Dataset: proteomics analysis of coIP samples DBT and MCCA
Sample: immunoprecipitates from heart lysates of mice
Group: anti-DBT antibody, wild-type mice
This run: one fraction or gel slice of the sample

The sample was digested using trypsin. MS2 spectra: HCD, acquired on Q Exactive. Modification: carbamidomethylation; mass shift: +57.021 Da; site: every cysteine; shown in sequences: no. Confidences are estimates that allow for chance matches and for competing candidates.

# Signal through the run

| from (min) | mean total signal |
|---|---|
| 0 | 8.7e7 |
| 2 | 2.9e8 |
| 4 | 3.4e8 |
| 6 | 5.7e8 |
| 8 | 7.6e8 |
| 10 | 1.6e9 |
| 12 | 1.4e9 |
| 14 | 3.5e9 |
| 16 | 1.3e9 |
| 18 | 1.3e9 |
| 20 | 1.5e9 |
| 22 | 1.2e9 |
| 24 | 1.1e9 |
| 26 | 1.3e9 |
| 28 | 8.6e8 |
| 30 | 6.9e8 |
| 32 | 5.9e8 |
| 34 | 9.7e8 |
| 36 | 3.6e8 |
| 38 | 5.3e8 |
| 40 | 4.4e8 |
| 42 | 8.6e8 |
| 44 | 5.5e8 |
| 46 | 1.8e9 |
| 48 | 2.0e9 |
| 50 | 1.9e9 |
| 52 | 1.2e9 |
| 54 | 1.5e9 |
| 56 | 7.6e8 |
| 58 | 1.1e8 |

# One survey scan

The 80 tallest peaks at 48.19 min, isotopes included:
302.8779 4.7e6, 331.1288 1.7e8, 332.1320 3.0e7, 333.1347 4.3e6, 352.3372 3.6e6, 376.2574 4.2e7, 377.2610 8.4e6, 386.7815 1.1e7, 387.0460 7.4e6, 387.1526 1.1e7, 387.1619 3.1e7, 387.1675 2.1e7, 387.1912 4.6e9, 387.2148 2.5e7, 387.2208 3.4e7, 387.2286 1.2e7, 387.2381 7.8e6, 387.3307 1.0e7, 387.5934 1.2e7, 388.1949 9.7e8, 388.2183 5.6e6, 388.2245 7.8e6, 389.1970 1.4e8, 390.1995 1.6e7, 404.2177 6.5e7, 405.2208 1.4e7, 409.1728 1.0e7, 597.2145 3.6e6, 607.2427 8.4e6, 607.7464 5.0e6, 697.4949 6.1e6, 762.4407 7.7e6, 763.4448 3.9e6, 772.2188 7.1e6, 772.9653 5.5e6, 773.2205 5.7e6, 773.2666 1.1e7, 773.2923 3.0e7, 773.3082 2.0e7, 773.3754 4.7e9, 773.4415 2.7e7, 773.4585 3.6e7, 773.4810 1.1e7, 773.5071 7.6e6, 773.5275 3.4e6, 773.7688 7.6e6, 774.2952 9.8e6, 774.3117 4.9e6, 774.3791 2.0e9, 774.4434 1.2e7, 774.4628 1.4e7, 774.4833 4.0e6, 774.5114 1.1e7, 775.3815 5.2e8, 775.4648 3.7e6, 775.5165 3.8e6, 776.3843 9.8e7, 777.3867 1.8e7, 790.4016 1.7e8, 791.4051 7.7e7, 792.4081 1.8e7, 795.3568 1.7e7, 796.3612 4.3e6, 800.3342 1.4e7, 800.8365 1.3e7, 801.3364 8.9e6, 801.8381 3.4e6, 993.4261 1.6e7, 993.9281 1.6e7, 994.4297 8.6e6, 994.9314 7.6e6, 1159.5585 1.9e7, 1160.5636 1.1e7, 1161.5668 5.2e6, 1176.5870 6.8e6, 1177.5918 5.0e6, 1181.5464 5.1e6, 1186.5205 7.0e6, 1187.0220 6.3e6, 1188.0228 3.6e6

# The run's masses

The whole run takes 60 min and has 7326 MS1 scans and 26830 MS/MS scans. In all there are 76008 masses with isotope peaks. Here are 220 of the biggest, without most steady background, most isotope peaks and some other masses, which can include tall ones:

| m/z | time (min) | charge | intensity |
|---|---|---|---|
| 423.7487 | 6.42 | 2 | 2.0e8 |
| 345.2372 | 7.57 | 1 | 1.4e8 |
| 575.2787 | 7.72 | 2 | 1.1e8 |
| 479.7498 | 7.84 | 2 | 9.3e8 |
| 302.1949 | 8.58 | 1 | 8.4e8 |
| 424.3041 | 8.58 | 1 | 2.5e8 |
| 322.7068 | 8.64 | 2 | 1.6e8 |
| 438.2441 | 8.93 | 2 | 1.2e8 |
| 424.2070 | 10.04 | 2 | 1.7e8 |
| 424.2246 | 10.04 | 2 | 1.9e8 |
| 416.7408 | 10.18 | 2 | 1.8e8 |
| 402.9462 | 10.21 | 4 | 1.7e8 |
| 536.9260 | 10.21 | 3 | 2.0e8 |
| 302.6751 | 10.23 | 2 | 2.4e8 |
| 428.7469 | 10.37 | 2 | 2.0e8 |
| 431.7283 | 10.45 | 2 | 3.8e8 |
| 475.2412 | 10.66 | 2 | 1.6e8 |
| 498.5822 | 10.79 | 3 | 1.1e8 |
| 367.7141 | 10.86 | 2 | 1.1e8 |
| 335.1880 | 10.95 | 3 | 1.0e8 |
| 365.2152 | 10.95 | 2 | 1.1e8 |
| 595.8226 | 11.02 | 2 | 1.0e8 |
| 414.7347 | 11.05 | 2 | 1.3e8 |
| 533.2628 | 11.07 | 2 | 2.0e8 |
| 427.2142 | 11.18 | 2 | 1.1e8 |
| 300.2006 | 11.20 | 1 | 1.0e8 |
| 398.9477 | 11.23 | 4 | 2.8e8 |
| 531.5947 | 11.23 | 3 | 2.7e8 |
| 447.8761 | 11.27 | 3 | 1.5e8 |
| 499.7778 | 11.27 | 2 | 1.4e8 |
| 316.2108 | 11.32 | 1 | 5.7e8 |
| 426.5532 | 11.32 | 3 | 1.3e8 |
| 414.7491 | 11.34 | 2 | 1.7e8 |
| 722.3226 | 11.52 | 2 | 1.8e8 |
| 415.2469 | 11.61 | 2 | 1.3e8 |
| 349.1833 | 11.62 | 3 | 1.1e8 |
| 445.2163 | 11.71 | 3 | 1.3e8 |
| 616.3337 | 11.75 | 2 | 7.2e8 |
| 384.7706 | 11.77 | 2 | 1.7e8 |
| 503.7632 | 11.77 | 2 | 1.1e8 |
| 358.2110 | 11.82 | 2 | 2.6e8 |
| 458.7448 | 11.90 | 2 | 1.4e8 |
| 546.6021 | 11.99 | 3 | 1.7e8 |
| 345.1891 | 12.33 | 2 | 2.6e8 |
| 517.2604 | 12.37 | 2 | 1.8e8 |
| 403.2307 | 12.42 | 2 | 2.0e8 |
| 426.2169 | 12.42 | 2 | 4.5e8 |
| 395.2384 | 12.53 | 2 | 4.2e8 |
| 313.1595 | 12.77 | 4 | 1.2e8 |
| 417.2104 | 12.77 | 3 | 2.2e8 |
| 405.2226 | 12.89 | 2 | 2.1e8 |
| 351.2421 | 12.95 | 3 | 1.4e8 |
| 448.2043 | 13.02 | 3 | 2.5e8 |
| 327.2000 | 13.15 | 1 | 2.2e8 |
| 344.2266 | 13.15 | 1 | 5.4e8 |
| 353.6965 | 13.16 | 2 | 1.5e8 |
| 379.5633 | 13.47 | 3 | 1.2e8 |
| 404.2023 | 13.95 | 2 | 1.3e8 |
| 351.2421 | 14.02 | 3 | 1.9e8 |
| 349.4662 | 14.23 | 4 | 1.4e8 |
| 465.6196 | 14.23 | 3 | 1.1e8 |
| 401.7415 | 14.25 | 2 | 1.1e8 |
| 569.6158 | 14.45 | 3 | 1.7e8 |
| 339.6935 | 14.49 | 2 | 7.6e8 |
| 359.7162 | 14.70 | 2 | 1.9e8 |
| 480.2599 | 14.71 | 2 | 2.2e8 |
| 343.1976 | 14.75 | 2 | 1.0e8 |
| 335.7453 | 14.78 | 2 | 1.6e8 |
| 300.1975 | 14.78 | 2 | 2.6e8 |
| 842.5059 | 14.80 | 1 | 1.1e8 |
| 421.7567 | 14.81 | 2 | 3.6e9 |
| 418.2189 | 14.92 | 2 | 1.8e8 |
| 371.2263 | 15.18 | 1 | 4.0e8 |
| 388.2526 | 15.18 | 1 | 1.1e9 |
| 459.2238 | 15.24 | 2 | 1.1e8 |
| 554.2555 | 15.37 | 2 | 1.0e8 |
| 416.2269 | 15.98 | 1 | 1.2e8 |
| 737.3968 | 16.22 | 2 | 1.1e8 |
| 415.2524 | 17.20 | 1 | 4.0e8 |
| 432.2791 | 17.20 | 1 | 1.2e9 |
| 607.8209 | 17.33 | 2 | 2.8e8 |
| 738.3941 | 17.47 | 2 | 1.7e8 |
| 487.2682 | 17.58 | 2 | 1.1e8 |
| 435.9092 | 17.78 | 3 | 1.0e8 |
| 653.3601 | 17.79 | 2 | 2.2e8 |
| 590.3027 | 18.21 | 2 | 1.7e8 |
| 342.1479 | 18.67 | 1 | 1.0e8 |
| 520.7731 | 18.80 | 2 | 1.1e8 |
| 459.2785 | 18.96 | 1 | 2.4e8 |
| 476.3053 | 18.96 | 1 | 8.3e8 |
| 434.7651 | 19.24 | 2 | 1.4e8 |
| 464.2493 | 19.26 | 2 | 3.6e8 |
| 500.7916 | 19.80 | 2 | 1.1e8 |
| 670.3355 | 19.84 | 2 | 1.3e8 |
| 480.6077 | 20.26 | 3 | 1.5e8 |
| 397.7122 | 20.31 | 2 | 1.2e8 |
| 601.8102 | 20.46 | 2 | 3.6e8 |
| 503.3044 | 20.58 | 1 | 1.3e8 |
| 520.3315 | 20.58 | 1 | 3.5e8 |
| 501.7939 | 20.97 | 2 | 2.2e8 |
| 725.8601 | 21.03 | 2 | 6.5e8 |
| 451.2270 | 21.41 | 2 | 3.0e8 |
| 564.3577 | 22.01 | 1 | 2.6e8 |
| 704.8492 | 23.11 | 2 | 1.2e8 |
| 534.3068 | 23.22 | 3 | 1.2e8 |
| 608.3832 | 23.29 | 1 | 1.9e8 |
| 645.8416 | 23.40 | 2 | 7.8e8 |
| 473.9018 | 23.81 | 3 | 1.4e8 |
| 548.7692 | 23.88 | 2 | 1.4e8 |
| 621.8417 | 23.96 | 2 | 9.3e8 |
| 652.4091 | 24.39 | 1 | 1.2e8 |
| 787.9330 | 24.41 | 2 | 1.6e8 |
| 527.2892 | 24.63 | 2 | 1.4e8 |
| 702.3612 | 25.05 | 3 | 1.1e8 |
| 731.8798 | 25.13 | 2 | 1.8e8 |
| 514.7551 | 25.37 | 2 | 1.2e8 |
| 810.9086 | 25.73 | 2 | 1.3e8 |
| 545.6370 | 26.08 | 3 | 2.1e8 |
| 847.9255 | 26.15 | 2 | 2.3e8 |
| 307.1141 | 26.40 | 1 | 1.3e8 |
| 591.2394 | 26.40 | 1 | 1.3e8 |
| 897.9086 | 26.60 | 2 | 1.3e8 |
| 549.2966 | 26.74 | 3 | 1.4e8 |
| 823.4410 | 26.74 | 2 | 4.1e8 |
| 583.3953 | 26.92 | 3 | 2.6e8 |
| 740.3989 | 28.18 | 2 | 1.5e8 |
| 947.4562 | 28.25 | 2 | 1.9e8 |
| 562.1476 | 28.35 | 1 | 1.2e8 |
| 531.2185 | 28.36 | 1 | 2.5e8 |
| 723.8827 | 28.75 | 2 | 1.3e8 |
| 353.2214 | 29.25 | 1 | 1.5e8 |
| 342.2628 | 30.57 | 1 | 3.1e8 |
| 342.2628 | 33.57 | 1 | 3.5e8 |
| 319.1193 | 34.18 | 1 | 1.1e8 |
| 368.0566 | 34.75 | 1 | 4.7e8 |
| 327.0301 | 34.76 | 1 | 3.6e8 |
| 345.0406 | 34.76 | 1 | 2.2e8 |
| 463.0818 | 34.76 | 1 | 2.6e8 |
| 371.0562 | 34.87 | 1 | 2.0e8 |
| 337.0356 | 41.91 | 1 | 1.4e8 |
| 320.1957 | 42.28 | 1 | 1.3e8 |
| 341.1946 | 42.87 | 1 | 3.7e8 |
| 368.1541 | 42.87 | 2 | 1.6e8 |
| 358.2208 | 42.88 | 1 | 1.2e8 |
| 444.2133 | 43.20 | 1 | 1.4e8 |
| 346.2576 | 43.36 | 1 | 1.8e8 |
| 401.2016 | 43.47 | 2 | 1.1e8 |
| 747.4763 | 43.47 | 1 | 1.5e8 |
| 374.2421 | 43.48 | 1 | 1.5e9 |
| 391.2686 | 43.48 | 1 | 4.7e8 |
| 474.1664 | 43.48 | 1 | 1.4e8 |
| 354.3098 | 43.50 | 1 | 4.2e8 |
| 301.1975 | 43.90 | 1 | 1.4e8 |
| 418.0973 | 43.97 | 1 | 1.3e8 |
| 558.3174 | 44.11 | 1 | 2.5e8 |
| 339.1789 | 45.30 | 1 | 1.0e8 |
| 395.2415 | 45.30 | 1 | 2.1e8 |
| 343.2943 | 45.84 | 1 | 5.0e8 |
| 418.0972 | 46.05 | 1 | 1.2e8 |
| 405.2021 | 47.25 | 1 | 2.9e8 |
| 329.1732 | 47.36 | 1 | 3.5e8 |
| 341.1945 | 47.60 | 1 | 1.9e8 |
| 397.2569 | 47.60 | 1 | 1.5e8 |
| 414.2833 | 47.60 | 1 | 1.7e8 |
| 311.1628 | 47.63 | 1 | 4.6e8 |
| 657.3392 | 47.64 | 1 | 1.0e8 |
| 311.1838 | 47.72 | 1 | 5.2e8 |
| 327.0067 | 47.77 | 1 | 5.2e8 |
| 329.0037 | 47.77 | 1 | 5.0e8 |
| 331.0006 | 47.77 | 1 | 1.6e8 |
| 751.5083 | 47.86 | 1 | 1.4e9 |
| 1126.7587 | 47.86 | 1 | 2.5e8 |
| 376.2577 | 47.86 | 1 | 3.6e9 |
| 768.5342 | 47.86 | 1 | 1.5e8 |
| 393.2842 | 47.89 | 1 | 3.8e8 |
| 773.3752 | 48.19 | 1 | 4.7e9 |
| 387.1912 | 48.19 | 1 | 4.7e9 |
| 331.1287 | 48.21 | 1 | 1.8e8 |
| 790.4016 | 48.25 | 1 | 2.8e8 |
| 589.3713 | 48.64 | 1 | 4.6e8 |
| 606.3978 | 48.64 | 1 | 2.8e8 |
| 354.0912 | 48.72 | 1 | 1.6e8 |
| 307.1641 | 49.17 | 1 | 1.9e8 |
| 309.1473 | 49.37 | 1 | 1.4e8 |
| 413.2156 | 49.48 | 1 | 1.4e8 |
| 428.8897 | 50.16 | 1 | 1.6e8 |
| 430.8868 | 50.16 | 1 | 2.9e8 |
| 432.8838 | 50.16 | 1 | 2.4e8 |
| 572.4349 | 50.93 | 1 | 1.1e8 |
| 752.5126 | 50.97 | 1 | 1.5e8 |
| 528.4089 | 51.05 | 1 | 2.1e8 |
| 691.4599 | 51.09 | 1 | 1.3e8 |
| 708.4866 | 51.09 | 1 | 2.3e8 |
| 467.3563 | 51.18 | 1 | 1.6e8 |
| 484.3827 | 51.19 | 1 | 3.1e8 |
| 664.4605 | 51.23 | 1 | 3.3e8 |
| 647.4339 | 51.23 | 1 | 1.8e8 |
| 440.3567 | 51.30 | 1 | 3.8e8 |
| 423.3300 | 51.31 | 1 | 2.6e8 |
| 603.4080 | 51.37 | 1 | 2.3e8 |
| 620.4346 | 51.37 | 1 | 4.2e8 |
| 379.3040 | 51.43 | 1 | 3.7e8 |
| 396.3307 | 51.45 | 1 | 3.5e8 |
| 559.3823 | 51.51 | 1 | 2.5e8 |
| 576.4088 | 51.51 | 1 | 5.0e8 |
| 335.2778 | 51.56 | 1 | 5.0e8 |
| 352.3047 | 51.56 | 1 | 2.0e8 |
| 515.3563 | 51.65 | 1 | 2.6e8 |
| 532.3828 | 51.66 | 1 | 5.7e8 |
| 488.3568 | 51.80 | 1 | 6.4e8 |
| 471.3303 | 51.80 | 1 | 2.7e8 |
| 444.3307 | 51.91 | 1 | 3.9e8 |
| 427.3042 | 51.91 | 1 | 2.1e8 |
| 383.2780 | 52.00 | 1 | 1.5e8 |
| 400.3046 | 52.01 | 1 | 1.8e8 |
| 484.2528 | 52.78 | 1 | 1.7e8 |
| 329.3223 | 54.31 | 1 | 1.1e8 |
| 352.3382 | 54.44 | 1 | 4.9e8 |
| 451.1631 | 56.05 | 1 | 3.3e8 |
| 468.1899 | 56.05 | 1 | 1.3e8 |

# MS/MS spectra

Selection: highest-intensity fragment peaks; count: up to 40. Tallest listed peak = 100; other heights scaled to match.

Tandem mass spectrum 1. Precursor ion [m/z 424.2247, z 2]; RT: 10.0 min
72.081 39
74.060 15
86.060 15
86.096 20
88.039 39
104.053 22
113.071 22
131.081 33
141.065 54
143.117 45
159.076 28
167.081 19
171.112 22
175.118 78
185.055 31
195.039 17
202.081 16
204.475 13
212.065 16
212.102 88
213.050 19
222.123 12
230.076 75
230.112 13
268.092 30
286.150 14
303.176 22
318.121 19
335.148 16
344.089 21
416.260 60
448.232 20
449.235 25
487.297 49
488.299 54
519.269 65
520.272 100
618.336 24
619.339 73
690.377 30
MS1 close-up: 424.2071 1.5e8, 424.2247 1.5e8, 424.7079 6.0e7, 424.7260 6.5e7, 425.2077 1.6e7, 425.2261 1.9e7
Ion assignments: y1 +R = 175.118, y2 +C = 335.148, y3 +I = 448.232, y4 +A = 519.269, y5 +V = 618.336, b2 +GT = 159.076, b3 +A = 230.112, y2-NH3 = 318.121, b2-H2O = 141.065, b3-H2O = 212.102, a2 = 131.081, imm(V) = 72.081, imm(T) = 74.060, imm(L/I) = 86.096
Proposed peptide: GTAVAICR (confident, 99%)
Source protein: Sarcoplasmic/endoplasmic reticulum calcium ATPase 2 (Atp2a2, O55143) (or a close relative)

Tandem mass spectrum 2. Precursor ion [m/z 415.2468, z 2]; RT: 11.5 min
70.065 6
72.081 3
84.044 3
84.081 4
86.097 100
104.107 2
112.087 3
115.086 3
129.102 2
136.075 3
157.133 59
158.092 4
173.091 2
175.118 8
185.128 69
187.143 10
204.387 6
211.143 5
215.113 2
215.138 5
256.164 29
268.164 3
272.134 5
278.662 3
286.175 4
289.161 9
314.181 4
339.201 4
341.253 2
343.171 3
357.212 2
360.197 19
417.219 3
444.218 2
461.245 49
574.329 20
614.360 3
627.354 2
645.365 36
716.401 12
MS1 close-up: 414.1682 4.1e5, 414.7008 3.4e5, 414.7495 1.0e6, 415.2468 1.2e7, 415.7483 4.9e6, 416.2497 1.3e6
Ion assignments: y1 +R = 175.118, y3 +GG = 289.161, y4 +A = 360.197, y5 +T = 461.245, y6 +L = 574.329, y7 +A = 645.365, y8 +A = 716.401, b2 +LA = 185.128, b3 +A = 256.164, y1-NH3 = 158.092, y2-NH3 = 215.113, y3-NH3 = 272.134, y4-NH3 = 343.171, y5-NH3 = 444.218, y6-H2O++ = 278.662, y7-H2O = 627.354, y7-H2O++ = 314.181, a2 = 157.133, internal TA = 173.091, internal LT-CO = 187.143, internal LT = 215.138, internal ALT-H2O = 268.164, internal ALT = 286.175, internal AALT = 357.212, imm(L/I) = 86.097, imm(R-NH3) = 112.087
Proposed peptide: LAALTAGGR (confident, 99%)
Source protein: Carnitine O-palmitoyltransferase 1, muscle isoform (Cpt1b, Q924X2)

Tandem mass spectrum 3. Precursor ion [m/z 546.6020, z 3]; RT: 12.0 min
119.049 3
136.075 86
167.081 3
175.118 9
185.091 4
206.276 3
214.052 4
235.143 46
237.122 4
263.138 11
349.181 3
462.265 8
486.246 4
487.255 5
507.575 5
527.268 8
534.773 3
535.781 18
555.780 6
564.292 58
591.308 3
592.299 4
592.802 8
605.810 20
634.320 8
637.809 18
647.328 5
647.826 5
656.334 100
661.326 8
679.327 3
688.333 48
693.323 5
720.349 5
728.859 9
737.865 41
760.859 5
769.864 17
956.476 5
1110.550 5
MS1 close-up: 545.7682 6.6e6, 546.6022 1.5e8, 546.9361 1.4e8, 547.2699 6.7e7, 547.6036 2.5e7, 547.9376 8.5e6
Ion assignments: y1 +R = 175.118, y3 +SS = 349.181, y4 +L = 462.265, y5 +E = 591.308, y6 +E = 720.349, y8++ +PR = 487.255, y9++ +P = 535.781, y10++ +G = 564.292, y11++ +M(+15.99) = 637.809, y12++ +T = 688.333, y13++ +Y = 769.864, b2 +VY = 263.138, y8-NH3 = 956.476, y9-NH3++ = 527.268, y10-NH3 = 1110.550, y10-NH3++ = 555.780, y11-CH4SO++ = 605.810, y12-CH4SO++ = 656.334, y12-H2O++ = 679.327, y13-CH4SO++ = 737.865, y13-H2O++ = 760.859, a2 = 235.143, imm(Y) = 136.075
Proposed peptide: VYTM(+15.99)GPPREELSSR (confident, 99%)

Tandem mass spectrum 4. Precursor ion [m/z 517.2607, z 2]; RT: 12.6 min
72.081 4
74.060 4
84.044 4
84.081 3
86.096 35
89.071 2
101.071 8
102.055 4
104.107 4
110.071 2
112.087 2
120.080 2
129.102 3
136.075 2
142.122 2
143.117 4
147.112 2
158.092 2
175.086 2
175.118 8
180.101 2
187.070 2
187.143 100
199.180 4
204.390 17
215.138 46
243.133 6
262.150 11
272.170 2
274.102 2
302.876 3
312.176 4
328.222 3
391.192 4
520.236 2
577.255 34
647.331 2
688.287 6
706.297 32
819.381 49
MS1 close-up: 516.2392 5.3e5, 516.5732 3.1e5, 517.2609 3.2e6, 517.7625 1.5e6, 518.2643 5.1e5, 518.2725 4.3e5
Ion assignments: y1 +R = 175.118, y2 +S = 262.150, y3 +E = 391.192, y4 +E = 520.236, y5 +G = 577.255, y6 +E = 706.297, y7 +L = 819.381, b2 +TL = 215.138, b3 +L = 328.222, y1-NH3 = 158.092, y6-H2O = 688.287, a1 = 74.060, a2 = 187.143, internal EG = 187.070, internal LE = 243.133, imm(E-H2O) = 84.044, imm(L/I) = 86.096, imm(E) = 102.055, imm(R-NH3) = 112.087
Proposed peptide: TLLEGEESR (confident, 99%)
Source protein: Keratin, type II cytoskeletal 1 (KRT1, P04264, Homo sapiens) (or a close relative), a common contaminant

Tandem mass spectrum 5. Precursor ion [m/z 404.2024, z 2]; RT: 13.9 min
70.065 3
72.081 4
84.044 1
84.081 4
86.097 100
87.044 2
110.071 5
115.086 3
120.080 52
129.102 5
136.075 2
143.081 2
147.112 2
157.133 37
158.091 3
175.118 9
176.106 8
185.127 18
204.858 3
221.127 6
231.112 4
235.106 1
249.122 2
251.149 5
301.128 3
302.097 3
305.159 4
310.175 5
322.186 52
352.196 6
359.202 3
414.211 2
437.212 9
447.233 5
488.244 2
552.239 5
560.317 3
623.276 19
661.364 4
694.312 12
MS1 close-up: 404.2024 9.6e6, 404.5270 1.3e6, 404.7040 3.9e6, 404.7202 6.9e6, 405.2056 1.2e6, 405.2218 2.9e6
Ion assignments: y1 +R = 175.118, y2 +F = 322.186, y3 +D = 437.212, y4 +D = 552.239, y5 +A = 623.276, y6 +A = 694.312, b2 +LA = 185.127, y1-NH3 = 158.091, y2-NH3 = 305.159, a2 = 157.133, internal AA-CO = 115.086, internal AA = 143.081, internal ADD = 302.097, imm(L/I) = 86.097, imm(F) = 120.080
Proposed peptide: LAADDFR (confident, 99%)
Source protein: Keratin, type I cytoskeletal 10 (KRT10, P13645, Homo sapiens) (or a close relative), a common contaminant

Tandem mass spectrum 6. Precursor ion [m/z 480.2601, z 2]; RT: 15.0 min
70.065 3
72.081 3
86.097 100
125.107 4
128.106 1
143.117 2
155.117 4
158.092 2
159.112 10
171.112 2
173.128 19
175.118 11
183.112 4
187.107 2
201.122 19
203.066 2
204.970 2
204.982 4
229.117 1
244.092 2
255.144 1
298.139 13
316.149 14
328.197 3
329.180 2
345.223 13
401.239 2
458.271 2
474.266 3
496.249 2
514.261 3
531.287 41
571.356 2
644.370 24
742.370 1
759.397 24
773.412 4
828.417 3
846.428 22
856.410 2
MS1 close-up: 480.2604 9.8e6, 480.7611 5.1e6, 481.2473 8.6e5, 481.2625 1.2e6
Ion assignments: y1 +R = 175.118, y3 +GI = 345.223, y4 +E = 474.266, y5 +G = 531.287, y6 +I = 644.370, y7 +D = 759.397, y8 +S = 846.428, b2 +LS = 201.122, b3 +D = 316.149, y1-NH3 = 158.092, y3-NH3 = 328.197, y5-NH3 = 514.261, y7-NH3 = 742.370, y8-H2O = 828.417, b2-H2O = 183.112, b3-H2O = 298.139, a2 = 173.128, internal IG-CO = 143.117, internal IG = 171.112, internal SD = 203.066, internal DI = 229.117, internal GEG = 244.092, imm(L/I) = 86.097
Proposed peptide: LSDIGEGIR (confident, 99%)
Source protein: Lipoamide acyltransferase component of branched-chain alpha-keto acid dehydrogenase complex, mitochondrial (Dbt, P53395)

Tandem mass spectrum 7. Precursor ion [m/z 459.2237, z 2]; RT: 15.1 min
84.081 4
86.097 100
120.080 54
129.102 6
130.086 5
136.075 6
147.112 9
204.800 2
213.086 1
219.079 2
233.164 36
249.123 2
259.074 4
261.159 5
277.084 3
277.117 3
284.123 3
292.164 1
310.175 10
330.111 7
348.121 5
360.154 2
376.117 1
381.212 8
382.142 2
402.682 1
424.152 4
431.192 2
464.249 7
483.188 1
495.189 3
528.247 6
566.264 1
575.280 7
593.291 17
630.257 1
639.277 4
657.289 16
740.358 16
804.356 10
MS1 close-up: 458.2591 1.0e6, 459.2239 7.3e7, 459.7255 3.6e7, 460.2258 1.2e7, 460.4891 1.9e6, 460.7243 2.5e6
Ion assignments: y1 +K = 147.112, y2 +Y = 310.175, y3 +A = 381.212, y4 +M(+15.99) = 528.247, y5 +E = 657.289, y6 +F = 804.356, y6++ = 402.682, b2 +LF = 261.159, y1-H2O = 129.102, y1-NH3 = 130.086, y2-H2O = 292.164, y4-CH4SO = 464.249, y5-CH4SO = 593.291, y5-H2O = 639.277, y6-CH4SO = 740.358, a2 = 233.164, internal M(+15.99)A = 219.079, internal FE-CO = 249.123, internal EM(+15.99)-H2O = 259.074, internal EM(+15.99) = 277.084, internal FE = 277.117, internal EM(+15.99)A-H2O = 330.111, internal EM(+15.99)A = 348.121, internal M(+15.99)AY = 382.142, internal FEM(+15.99) = 424.152, internal FEM(+15.99)A = 495.189, imm(K-NH3) = 84.081, imm(L/I) = 86.097, imm(F) = 120.080, imm(Y) = 136.075
Proposed peptide: LFEM(+15.99)AYK (confident, 99%)
Source protein: Stress-70 protein, mitochondrial (Hspa9, P38647)

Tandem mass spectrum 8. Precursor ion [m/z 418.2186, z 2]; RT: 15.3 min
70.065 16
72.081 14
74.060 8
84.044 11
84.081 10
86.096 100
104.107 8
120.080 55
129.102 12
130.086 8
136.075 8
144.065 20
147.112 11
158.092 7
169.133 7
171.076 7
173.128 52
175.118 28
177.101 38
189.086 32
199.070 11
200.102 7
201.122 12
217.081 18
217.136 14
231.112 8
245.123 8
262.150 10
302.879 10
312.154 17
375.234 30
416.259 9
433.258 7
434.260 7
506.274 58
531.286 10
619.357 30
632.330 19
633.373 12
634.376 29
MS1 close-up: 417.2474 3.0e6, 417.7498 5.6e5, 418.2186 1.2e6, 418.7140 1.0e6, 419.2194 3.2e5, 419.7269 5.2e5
Ion assignments: y1 +R = 175.118, y2 +S = 262.150, y3 +I = 375.234, y4 +M = 506.274, y5 +L = 619.357, b2 +DT = 217.081, y1-NH3 = 158.092, y2-NH3 = 245.123, b2-H2O = 199.070, b3-H2O = 312.154, a2 = 189.086, internal IS-CO = 173.128, internal IS = 201.122, imm(T) = 74.060, imm(L/I) = 86.096
Proposed peptide: DTLMISR (confident, 99%)

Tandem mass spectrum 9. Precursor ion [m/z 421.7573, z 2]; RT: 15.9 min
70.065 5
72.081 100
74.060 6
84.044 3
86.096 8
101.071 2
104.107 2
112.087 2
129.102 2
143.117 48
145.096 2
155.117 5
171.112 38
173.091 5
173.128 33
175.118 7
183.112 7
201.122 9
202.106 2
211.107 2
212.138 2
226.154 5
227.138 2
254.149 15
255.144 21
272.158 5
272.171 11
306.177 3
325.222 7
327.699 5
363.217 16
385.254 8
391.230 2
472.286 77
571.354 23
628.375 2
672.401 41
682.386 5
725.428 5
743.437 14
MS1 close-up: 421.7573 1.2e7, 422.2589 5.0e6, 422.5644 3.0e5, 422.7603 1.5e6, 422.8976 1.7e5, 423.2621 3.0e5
Ion assignments: y1 +R = 175.118, y2 +P = 272.171, y3 +L = 385.254, y4 +S = 472.286, y6 +TV = 672.401, y7 +A = 743.437, b2 +VA = 171.112, b3 +T = 272.158, y2-NH3 = 255.144, y6-H2O++ = 327.699, y7-H2O = 725.428, y7-H2O++ = 363.217, b3-H2O = 254.149, a2 = 143.117, internal AT-CO = 145.096, internal AT = 173.091, internal TV-CO = 173.128, internal TV-H2O = 183.112, internal TV = 201.122, imm(P) = 70.065, imm(V) = 72.081, imm(T) = 74.060, imm(L/I) = 86.096, imm(R-NH3) = 112.087
Proposed peptide: VATVSLPR (confident, 99%)
Source protein: Trypsin (P00761, Sus scrofa), a common contaminant

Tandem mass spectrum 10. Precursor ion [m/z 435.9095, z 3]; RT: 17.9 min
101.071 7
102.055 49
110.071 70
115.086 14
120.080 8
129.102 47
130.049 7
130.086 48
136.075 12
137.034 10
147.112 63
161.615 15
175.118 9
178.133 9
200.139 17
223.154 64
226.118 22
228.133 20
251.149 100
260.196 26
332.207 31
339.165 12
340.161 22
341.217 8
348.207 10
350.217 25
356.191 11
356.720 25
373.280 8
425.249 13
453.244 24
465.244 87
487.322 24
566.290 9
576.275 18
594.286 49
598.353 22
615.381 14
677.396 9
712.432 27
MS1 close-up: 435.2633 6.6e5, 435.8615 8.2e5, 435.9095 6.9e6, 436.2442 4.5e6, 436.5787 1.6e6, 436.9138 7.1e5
Ion assignments: y1 +K = 147.112, y2 +I = 260.196, y3 +L = 373.280, y4 +N = 487.322, y5 +Q = 615.381, y6 +P = 712.432, y6++ = 356.720, b2 +HL = 251.149, b3 +V = 350.217, b4 +D = 465.244, b5 +E = 594.286, y1-H2O = 129.102, y1-NH3 = 130.086, y5-NH3 = 598.353, y6-NH3++ = 348.207, b3-H2O = 332.207, b5-H2O = 576.275, a2 = 223.154, a5 = 566.290, internal NL-CO = 200.139, internal PQ = 226.118, internal NL = 228.133, internal PQN = 340.161, internal NLI = 341.217, internal QNL = 356.191, internal PQNL = 453.244, imm(Q) = 101.071, imm(E) = 102.055, imm(H) = 110.071
Proposed peptide: HLVDEPQNLIK (confident, 99%)
Source protein: Albumin (ALB, P02769, Bos taurus), a common contaminant

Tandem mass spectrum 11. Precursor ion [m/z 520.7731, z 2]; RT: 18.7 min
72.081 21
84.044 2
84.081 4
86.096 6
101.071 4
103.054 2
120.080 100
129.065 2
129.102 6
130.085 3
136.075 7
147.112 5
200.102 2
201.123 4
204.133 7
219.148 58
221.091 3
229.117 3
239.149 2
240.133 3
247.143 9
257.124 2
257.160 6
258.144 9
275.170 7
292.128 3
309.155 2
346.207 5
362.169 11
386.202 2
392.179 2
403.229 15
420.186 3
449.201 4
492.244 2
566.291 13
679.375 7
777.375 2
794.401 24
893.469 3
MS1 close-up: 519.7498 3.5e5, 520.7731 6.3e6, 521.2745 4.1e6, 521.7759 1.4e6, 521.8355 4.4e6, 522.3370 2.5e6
Ion assignments: y1 +K = 147.112, y2 +Q = 275.170, y3 +A = 346.207, y4 +G = 403.229, y5 +Y = 566.291, y6 +L = 679.375, y7 +D = 794.401, y8 +V = 893.469, b2 +FV = 247.143, b3 +D = 362.169, y1-H2O = 129.102, y1-NH3 = 130.085, y2-H2O = 257.160, y2-NH3 = 258.144, y4-NH3 = 386.202, y7-NH3 = 777.375, a2 = 219.148, internal GA = 129.065, internal AQ = 200.102, internal DL-CO = 201.123, internal YG = 221.091, internal DL = 229.117, internal GAQ = 257.124, internal YGA = 292.128, internal DLY = 392.179, internal YGAQ = 420.186, internal DLYG = 449.201, imm(V) = 72.081, imm(Q-NH3) = 84.044, imm(K-NH3) = 84.081, imm(L/I) = 86.096, imm(Q) = 101.071, imm(F) = 120.080, imm(Y) = 136.075
Proposed peptide: FVDLYGAQK (confident, 99%)
Source protein: Trifunctional enzyme subunit alpha, mitochondrial (Hadha, Q8BMS1)

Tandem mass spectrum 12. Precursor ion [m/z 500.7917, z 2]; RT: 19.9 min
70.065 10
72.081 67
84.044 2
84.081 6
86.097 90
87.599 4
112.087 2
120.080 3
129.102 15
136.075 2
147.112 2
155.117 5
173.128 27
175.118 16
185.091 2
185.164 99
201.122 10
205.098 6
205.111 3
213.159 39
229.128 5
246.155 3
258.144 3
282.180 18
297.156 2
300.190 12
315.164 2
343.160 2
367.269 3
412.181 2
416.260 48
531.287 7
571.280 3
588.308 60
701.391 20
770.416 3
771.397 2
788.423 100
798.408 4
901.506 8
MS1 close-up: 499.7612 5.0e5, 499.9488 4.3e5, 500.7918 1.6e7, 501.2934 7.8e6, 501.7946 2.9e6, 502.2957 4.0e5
Ion assignments: y1 +R = 175.118, y2 +A = 246.155, y4 +GI = 416.260, y5 +D = 531.287, y6 +G = 588.308, y7 +I = 701.391, y8 +S = 788.423, y9 +L = 901.506, b2 +VL = 213.159, b3 +S = 300.190, y2-NH3 = 229.128, y6-NH3 = 571.280, y8-H2O = 770.416, y8-NH3 = 771.397, b3-H2O = 282.180, a2 = 185.164, internal LS-CO = 173.128, internal LS = 201.122, internal SIG = 258.144, internal IGDG = 343.160, imm(V) = 72.081, imm(L/I) = 86.097, imm(R-NH3) = 112.087
Proposed peptide: VLSIGDGIAR (confident, 99%)
Source protein: ATP synthase F(1) complex subunit alpha, mitochondrial (Atp5f1a, Q03265)

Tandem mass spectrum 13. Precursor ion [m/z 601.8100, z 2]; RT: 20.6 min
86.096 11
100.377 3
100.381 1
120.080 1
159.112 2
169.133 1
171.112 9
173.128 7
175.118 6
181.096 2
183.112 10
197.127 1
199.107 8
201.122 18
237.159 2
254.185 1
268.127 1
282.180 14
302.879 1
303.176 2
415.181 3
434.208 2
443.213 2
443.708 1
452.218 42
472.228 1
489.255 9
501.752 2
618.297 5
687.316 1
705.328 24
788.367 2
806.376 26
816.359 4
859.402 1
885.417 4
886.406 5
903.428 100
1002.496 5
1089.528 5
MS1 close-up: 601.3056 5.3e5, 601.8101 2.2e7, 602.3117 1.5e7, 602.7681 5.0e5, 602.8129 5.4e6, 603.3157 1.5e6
Ion assignments: y1 +R = 175.118, y2 +Q = 303.176, y3 +W = 489.255, y4 +E = 618.297, y5 +S = 705.328, y6 +T = 806.376, y7 +P = 903.428, y7++ = 452.218, y8 +V = 1002.496, y8++ = 501.752, y9 +S = 1089.528, b2 +LS = 201.122, y3-NH3 = 472.228, y5-H2O = 687.316, y6-H2O = 788.367, y7-H2O = 885.417, y7-NH3 = 886.406, y7-H2O++ = 443.213, y7-NH3++ = 443.708, b2-H2O = 183.112, b3-H2O = 282.180, a2 = 173.128, internal VP-CO = 169.133, internal PT-CO = 171.112, internal PT-H2O = 181.096, internal VP = 197.127, internal PT = 199.107, internal PTSE = 415.181, imm(L/I) = 86.096
Proposed peptide: LSVPTSEWQR (confident, 99%)

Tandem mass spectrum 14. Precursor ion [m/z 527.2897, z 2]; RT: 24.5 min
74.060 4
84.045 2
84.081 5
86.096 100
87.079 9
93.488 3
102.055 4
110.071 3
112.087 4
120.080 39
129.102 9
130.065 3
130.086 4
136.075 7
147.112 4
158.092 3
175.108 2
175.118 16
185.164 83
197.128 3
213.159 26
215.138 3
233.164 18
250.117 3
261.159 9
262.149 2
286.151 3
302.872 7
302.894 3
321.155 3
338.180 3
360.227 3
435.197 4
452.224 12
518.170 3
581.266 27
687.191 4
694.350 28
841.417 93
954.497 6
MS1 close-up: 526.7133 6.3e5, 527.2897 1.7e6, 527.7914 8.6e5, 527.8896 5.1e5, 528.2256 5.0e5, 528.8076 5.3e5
Ion assignments: y1 +R = 175.118, y2 +Y = 338.180, y3 +N = 452.224, y4 +E = 581.266, y5 +L = 694.350, y6 +F = 841.417, y7 +I = 954.497, b2 +VI = 213.159, b3 +F = 360.227, y1-NH3 = 158.092, y2-NH3 = 321.155, y3-NH3 = 435.197, a2 = 185.164, internal IF-CO = 233.164, internal IF = 261.159, imm(E-H2O) = 84.045, imm(L/I) = 86.096, imm(E) = 102.055, imm(R-NH3) = 112.087, imm(F) = 120.080, imm(Y) = 136.075
Proposed peptide: VIFLENYR (confident, 99%)
Source protein: Glycogen phosphorylase, muscle form (Pygm, Q9WUB3) (or a close relative)

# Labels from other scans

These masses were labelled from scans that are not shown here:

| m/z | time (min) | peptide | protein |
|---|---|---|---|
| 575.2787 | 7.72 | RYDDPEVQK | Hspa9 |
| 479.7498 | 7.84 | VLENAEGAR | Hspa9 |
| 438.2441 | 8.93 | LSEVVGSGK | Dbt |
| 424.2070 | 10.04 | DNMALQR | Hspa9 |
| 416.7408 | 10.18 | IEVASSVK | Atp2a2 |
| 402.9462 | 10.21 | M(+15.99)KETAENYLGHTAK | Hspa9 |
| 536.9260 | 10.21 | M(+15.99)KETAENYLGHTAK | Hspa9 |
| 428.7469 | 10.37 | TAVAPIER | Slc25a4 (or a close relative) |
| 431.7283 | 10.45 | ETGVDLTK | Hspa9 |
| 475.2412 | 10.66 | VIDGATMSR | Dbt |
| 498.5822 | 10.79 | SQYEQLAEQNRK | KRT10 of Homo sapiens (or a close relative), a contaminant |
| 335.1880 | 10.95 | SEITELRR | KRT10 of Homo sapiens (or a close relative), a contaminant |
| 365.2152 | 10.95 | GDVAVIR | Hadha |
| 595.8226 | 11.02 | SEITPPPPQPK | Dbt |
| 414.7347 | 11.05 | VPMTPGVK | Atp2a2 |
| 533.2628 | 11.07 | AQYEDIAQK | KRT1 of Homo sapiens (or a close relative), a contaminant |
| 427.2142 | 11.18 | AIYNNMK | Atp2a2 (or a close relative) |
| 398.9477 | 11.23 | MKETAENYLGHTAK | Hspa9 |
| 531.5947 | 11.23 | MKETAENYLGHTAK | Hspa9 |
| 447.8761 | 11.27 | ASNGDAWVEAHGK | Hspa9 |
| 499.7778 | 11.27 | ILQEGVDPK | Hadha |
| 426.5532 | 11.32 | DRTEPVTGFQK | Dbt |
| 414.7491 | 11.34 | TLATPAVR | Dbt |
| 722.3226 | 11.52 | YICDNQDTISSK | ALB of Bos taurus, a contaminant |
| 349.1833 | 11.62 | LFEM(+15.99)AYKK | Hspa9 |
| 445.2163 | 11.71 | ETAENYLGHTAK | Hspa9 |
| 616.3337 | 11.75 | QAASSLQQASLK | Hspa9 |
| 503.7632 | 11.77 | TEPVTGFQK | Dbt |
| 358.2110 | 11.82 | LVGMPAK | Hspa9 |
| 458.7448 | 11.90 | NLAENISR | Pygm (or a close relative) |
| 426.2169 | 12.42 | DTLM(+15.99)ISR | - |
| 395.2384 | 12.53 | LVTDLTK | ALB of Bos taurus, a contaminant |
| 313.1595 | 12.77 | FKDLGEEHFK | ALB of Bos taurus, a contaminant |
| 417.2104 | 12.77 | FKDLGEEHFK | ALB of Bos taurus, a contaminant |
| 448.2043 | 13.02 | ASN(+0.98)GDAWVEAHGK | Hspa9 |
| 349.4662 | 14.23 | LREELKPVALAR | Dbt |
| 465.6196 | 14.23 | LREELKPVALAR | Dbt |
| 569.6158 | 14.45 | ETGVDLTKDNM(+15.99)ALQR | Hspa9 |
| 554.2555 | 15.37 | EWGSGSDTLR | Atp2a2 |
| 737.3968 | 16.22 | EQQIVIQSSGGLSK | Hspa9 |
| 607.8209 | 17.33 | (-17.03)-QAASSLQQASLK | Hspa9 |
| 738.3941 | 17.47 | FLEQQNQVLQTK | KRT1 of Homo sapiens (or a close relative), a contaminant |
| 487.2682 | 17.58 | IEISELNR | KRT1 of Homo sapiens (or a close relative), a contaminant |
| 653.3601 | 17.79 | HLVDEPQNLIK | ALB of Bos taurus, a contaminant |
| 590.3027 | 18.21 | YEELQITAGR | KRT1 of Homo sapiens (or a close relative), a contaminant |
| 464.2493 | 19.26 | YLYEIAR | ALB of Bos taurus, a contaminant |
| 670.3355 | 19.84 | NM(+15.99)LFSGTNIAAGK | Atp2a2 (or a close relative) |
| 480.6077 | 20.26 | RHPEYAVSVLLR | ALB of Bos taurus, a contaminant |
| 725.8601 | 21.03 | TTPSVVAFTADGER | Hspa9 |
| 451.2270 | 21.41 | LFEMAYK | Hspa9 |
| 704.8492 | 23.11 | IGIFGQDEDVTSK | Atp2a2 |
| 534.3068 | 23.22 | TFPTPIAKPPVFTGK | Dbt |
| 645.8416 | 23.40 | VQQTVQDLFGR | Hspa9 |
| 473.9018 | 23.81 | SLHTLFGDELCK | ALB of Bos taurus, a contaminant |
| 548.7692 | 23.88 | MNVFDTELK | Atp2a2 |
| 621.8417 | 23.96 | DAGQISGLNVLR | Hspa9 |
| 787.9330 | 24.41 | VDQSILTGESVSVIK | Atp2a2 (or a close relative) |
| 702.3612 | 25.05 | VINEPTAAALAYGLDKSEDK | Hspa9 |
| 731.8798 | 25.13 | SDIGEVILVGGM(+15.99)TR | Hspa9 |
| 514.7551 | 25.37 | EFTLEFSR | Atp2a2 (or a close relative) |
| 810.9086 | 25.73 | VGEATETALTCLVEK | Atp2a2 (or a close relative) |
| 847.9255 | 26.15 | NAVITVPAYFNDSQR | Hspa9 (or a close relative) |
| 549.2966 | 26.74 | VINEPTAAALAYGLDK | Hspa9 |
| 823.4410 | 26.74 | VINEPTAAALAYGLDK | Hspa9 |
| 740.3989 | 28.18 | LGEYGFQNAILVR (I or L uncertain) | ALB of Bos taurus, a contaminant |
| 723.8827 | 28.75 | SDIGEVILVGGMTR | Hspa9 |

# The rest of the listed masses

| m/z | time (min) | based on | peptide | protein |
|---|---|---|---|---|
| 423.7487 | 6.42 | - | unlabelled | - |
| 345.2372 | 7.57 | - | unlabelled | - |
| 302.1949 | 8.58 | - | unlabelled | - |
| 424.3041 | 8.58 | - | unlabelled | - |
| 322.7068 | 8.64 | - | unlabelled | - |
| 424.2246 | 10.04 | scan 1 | GTAVAICR | Atp2a2 (or a close relative) |
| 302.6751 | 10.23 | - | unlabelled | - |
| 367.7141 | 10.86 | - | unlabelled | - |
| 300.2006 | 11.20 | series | likely an ethoxylated polymer, in a series 44.026 Da apart in neutral mass | - |
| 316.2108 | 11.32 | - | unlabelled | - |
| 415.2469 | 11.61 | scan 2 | LAALTAGGR | Cpt1b |
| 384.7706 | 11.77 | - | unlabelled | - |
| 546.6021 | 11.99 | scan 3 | VYTM(+15.99)GPPREELSSR | - |
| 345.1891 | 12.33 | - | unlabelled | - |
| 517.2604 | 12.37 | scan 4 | TLLEGEESR | KRT1 of Homo sapiens (or a close relative), a contaminant |
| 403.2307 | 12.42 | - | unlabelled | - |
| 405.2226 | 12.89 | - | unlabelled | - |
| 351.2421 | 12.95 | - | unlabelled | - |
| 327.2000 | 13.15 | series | likely an ethoxylated polymer, in a series 44.026 Da apart in neutral mass | - |
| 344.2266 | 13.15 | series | likely an ethoxylated polymer, in a series 44.026 Da apart in neutral mass | - |
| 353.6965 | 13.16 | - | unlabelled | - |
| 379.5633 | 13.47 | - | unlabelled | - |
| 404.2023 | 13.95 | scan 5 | LAADDFR | KRT10 of Homo sapiens (or a close relative), a contaminant |
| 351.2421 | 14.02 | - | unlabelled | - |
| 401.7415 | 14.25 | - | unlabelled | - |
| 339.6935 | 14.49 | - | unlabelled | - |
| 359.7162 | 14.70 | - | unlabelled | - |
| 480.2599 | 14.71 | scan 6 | LSDIGEGIR | Dbt |
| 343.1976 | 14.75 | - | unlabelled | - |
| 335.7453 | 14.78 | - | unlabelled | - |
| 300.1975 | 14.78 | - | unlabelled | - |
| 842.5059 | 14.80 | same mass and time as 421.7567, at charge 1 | VATVSLPR | Trypsin (P00761) of Sus scrofa, a contaminant |
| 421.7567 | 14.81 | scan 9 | VATVSLPR | Trypsin (P00761) of Sus scrofa, a contaminant |
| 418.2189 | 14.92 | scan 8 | DTLMISR | - |
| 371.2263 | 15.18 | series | likely an ethoxylated polymer, in a series 44.026 Da apart in neutral mass | - |
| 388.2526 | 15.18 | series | likely an ethoxylated polymer, in a series 44.026 Da apart in neutral mass | - |
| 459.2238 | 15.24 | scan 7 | LFEM(+15.99)AYK | Hspa9 |
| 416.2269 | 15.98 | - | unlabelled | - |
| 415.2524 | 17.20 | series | likely an ethoxylated polymer, in a series 44.026 Da apart in neutral mass | - |
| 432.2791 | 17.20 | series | likely an ethoxylated polymer, in a series 44.026 Da apart in neutral mass | - |
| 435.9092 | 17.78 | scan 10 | HLVDEPQNLIK | ALB of Bos taurus, a contaminant |
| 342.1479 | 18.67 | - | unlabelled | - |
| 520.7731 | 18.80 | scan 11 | FVDLYGAQK | Hadha |
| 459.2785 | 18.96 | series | likely an ethoxylated polymer, in a series 44.026 Da apart in neutral mass | - |
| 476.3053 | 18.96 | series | likely an ethoxylated polymer, in a series 44.026 Da apart in neutral mass | - |
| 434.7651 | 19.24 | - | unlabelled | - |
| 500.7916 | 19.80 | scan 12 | VLSIGDGIAR | Atp5f1a |
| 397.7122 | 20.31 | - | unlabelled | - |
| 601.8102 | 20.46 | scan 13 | LSVPTSEWQR | - |
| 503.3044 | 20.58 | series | likely an ethoxylated polymer, in a series 44.026 Da apart in neutral mass | - |
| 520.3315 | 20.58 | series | likely an ethoxylated polymer, in a series 44.026 Da apart in neutral mass | - |
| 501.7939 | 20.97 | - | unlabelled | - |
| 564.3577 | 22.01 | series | likely an ethoxylated polymer, in a series 44.026 Da apart in neutral mass | - |
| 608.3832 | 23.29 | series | likely an ethoxylated polymer, in a series 44.026 Da apart in neutral mass | - |
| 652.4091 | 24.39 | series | likely an ethoxylated polymer, in a series 44.026 Da apart in neutral mass | - |
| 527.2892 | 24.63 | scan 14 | VIFLENYR | Pygm (or a close relative) |
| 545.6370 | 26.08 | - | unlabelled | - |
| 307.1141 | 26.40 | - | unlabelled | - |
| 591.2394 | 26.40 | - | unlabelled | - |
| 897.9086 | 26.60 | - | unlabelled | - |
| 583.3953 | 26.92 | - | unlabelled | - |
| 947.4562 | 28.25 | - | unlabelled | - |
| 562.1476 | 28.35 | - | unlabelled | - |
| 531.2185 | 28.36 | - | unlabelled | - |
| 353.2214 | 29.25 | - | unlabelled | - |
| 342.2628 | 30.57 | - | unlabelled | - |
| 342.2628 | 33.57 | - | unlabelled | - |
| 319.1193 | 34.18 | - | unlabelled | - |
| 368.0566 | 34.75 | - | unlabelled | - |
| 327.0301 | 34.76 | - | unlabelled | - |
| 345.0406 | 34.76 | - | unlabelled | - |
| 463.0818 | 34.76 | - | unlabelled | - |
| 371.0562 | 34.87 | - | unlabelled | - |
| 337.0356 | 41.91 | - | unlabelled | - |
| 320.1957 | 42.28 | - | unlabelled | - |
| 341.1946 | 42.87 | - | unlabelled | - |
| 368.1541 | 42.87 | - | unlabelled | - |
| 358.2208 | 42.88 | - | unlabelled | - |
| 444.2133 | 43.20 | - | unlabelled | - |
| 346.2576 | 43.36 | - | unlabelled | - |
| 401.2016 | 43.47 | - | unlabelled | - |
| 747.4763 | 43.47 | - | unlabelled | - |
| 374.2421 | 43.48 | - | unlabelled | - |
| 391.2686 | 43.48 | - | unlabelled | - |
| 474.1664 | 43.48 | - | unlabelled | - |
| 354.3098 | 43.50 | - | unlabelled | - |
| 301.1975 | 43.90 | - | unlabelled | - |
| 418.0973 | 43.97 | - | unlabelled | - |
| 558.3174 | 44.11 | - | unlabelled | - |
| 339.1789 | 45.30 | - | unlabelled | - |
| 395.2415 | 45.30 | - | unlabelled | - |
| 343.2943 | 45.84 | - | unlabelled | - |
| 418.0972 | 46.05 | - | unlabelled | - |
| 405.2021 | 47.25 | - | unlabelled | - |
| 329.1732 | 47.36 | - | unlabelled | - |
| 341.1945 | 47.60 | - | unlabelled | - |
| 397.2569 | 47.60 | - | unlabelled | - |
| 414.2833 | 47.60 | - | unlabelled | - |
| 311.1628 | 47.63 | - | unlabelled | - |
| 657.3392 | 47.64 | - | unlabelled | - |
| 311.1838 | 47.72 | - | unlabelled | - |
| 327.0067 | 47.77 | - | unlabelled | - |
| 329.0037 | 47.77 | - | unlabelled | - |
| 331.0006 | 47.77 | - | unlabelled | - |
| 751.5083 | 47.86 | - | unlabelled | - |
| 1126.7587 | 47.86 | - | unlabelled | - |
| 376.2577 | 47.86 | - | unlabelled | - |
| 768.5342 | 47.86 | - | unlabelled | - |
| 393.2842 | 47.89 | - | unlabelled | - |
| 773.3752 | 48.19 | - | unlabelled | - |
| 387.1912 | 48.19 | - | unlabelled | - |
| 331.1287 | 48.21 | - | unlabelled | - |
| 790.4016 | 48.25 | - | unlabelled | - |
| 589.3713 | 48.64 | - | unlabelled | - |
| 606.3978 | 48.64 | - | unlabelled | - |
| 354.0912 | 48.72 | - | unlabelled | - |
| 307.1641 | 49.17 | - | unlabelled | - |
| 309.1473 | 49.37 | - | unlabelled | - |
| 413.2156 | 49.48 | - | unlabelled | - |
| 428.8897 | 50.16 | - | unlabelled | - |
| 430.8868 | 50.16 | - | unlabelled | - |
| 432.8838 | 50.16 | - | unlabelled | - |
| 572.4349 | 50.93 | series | likely an ethoxylated polymer, in a series 44.026 Da apart in neutral mass | - |
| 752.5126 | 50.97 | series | likely an ethoxylated polymer, in a series 44.026 Da apart in neutral mass | - |
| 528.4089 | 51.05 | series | likely an ethoxylated polymer, in a series 44.026 Da apart in neutral mass | - |
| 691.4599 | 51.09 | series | likely an ethoxylated polymer, in a series 44.026 Da apart in neutral mass | - |
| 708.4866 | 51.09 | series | likely an ethoxylated polymer, in a series 44.026 Da apart in neutral mass | - |
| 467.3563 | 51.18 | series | likely an ethoxylated polymer, in a series 44.026 Da apart in neutral mass | - |
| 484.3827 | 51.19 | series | likely an ethoxylated polymer, in a series 44.026 Da apart in neutral mass | - |
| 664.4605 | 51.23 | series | likely an ethoxylated polymer, in a series 44.026 Da apart in neutral mass | - |
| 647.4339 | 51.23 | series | likely an ethoxylated polymer, in a series 44.026 Da apart in neutral mass | - |
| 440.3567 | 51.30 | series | likely an ethoxylated polymer, in a series 44.026 Da apart in neutral mass | - |
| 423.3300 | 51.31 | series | likely an ethoxylated polymer, in a series 44.026 Da apart in neutral mass | - |
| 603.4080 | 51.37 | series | likely an ethoxylated polymer, in a series 44.026 Da apart in neutral mass | - |
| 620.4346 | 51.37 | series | likely an ethoxylated polymer, in a series 44.026 Da apart in neutral mass | - |
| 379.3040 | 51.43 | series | likely an ethoxylated polymer, in a series 44.026 Da apart in neutral mass | - |
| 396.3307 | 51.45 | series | likely an ethoxylated polymer, in a series 44.026 Da apart in neutral mass | - |
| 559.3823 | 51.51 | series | likely an ethoxylated polymer, in a series 44.026 Da apart in neutral mass | - |
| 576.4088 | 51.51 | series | likely an ethoxylated polymer, in a series 44.026 Da apart in neutral mass | - |
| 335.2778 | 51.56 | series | likely an ethoxylated polymer, in a series 44.026 Da apart in neutral mass | - |
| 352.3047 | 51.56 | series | likely an ethoxylated polymer, in a series 44.026 Da apart in neutral mass | - |
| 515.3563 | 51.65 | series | likely an ethoxylated polymer, in a series 44.026 Da apart in neutral mass | - |
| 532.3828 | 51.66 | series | likely an ethoxylated polymer, in a series 44.026 Da apart in neutral mass | - |
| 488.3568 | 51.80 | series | likely an ethoxylated polymer, in a series 44.026 Da apart in neutral mass | - |
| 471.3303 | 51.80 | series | likely an ethoxylated polymer, in a series 44.026 Da apart in neutral mass | - |
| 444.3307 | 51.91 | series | likely an ethoxylated polymer, in a series 44.026 Da apart in neutral mass | - |
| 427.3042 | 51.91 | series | likely an ethoxylated polymer, in a series 44.026 Da apart in neutral mass | - |
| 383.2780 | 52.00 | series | likely an ethoxylated polymer, in a series 44.026 Da apart in neutral mass | - |
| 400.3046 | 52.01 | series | likely an ethoxylated polymer, in a series 44.026 Da apart in neutral mass | - |
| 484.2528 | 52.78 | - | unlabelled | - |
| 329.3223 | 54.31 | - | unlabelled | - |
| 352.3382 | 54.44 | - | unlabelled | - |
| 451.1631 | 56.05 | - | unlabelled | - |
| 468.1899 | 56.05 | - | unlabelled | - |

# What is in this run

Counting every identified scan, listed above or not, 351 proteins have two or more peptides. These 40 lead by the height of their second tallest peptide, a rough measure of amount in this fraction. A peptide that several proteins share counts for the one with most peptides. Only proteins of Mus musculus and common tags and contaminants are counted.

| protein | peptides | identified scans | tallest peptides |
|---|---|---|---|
| Stress-70 protein, mitochondrial (Hspa9, P38647) | 97 | 492 | 9.3e8 9.3e8 7.8e8 |
| Albumin (ALB, P02769, Bos taurus), a common contaminant | 70 | 205 | 4.8e8 4.2e8 4.0e8 |
| Sarcoplasmic/endoplasmic reticulum calcium ATPase 2 (Atp2a2, O55143) | 64 | 223 | 1.9e8 1.8e8 1.7e8 |
| Keratin, type II cytoskeletal 1 (KRT1, P04264, Homo sapiens), a common contaminant | 53 | 120 | 2.0e8 1.8e8 1.7e8 |
| Lipoamide acyltransferase component of branched-chain alpha-keto acid dehydrogenase complex, mitochondrial (Dbt, P53395) | 31 | 123 | 2.2e8 1.7e8 1.6e8 |
| Glycogen phosphorylase, muscle form (Pygm, Q9WUB3) | 66 | 154 | 1.4e8 1.4e8 9.3e7 |
| Trifunctional enzyme subunit alpha, mitochondrial (Hadha, Q8BMS1) | 37 | 93 | 1.4e8 1.1e8 1.1e8 |
| Keratin, type I cytoskeletal 10 (KRT10, P13645, Homo sapiens), a common contaminant | 35 | 77 | 1.3e8 1.1e8 1.0e8 |
| ATP synthase F(1) complex subunit alpha, mitochondrial (Atp5f1a, Q03265) | 34 | 83 | 1.1e8 9.1e7 8.4e7 |
| Heat shock cognate 71 kDa protein (Hspa8, P63017) | 43 | 98 | 9.1e7 8.9e7 6.9e7 |
| ADP/ATP translocase 1 (Slc25a4, P48962) | 26 | 56 | 2.0e8 8.9e7 8.6e7 |
| Keratin, type I cytoskeletal 9 (KRT9, P35527, Homo sapiens), a common contaminant | 30 | 71 | 9.3e7 8.2e7 5.4e7 |
| Trypsin (P00761, Sus scrofa), a common contaminant | 8 | 57 | 3.6e9 7.7e7 1.2e7 |
| Myosin-6 (Myh6, Q02566) | 134 | 265 | 8.5e7 7.6e7 6.7e7 |
| Carnitine O-palmitoyltransferase 1, muscle isoform (Cpt1b, Q924X2) | 32 | 75 | 1.3e8 6.5e7 5.1e7 |
| Glycogen phosphorylase, brain form (Pygb, Q8CI94) | 47 | 79 | 7.8e7 6.4e7 4.5e7 |
| ATP-dependent 6-phosphofructokinase, muscle type (Pfkm, P47857) | 32 | 62 | 7.5e7 5.9e7 5.8e7 |
| Isocitrate dehydrogenase [NADP], mitochondrial (Idh2, P54071) | 27 | 43 | 7.9e7 5.3e7 5.3e7 |
| Actin, alpha cardiac muscle 1 (Actc1, P68033) (or a close relative) | 18 | 35 | 6.5e7 4.8e7 4.2e7 |
| Endoplasmic reticulum chaperone BiP (Hspa5, P20029) | 39 | 84 | 5.2e7 4.6e7 4.3e7 |
| Keratin, type II cytoskeletal 2 epidermal (KRT2, P35908, Homo sapiens), a common contaminant | 38 | 49 | 6.6e7 4.6e7 4.1e7 |
| Alpha-actinin-2 (Actn2, Q9JI91) | 58 | 108 | 4.5e7 4.4e7 4.0e7 |
| ATP synthase F(1) complex catalytic subunit beta, mitochondrial (Atp5f1b, P56480) | 26 | 56 | 4.5e7 4.4e7 3.8e7 |
| Immunoglobulin heavy constant mu (Ighm, P01872) | 19 | 32 | 9.4e7 3.7e7 2.4e7 |
| Aconitate hydratase, mitochondrial (Aco2, Q99KI0) | 36 | 63 | 5.7e7 3.6e7 3.4e7 |
| Heat shock protein 75 kDa, mitochondrial (Trap1, Q9CQN1) | 35 | 62 | 5.1e7 3.6e7 3.3e7 |
| Electrogenic aspartate/glutamate antiporter SLC25A12, mitochondrial (Slc25a12, Q8BH59) | 36 | 58 | 4.0e7 3.4e7 2.5e7 |
| MICOS complex subunit Mic60 (Immt, Q8CAQ8) | 47 | 72 | 3.3e7 3.1e7 2.7e7 |
| 3-ketoacyl-CoA thiolase, mitochondrial (Acaa2, Q8BWT1) | 20 | 41 | 3.6e7 3.1e7 2.3e7 |
| Glycogen [starch] synthase, muscle (Gys1, Q9Z1E4) | 27 | 40 | 3.2e7 3.1e7 2.4e7 |
| Glyceraldehyde-3-phosphate dehydrogenase (Gapdh, P16858) | 13 | 25 | 3.6e7 3.0e7 3.0e7 |
| Heterogeneous nuclear ribonucleoprotein U (Hnrnpu, Q8VEK3) | 33 | 58 | 5.9e7 2.8e7 2.3e7 |
| Heterogeneous nuclear ribonucleoprotein U-like protein 1 (Hnrnpul1, Q8VDM6) | 31 | 56 | 3.1e7 2.6e7 2.4e7 |
| Polyadenylate-binding protein (Pabpc4, Q6PHQ9) | 28 | 45 | 4.9e7 2.4e7 2.3e7 |
| RNA-binding protein EWS (Ewsr1, Q61545) | 11 | 24 | 3.4e7 2.2e7 9.9e6 |
| LIM domain-binding protein 3 (Ldb3, Q9JKS4) | 23 | 43 | 2.4e7 2.1e7 1.9e7 |
| Medium-chain specific acyl-CoA dehydrogenase, mitochondrial (Acadm, P45952) | 17 | 27 | 2.4e7 2.1e7 2.1e7 |
| Dihydrolipoyl dehydrogenase, mitochondrial (Dld, O08749) | 17 | 31 | 2.4e7 2.0e7 1.8e7 |
| Electrogenic aspartate/glutamate antiporter SLC25A13, mitochondrial (Slc25a13, Q9QXX4) | 26 | 37 | 1.9e7 1.7e7 1.5e7 |
| Laminin subunit alpha-2 (Lama2, Q60675) | 23 | 35 | 1.9e7 1.7e7 1.4e7 |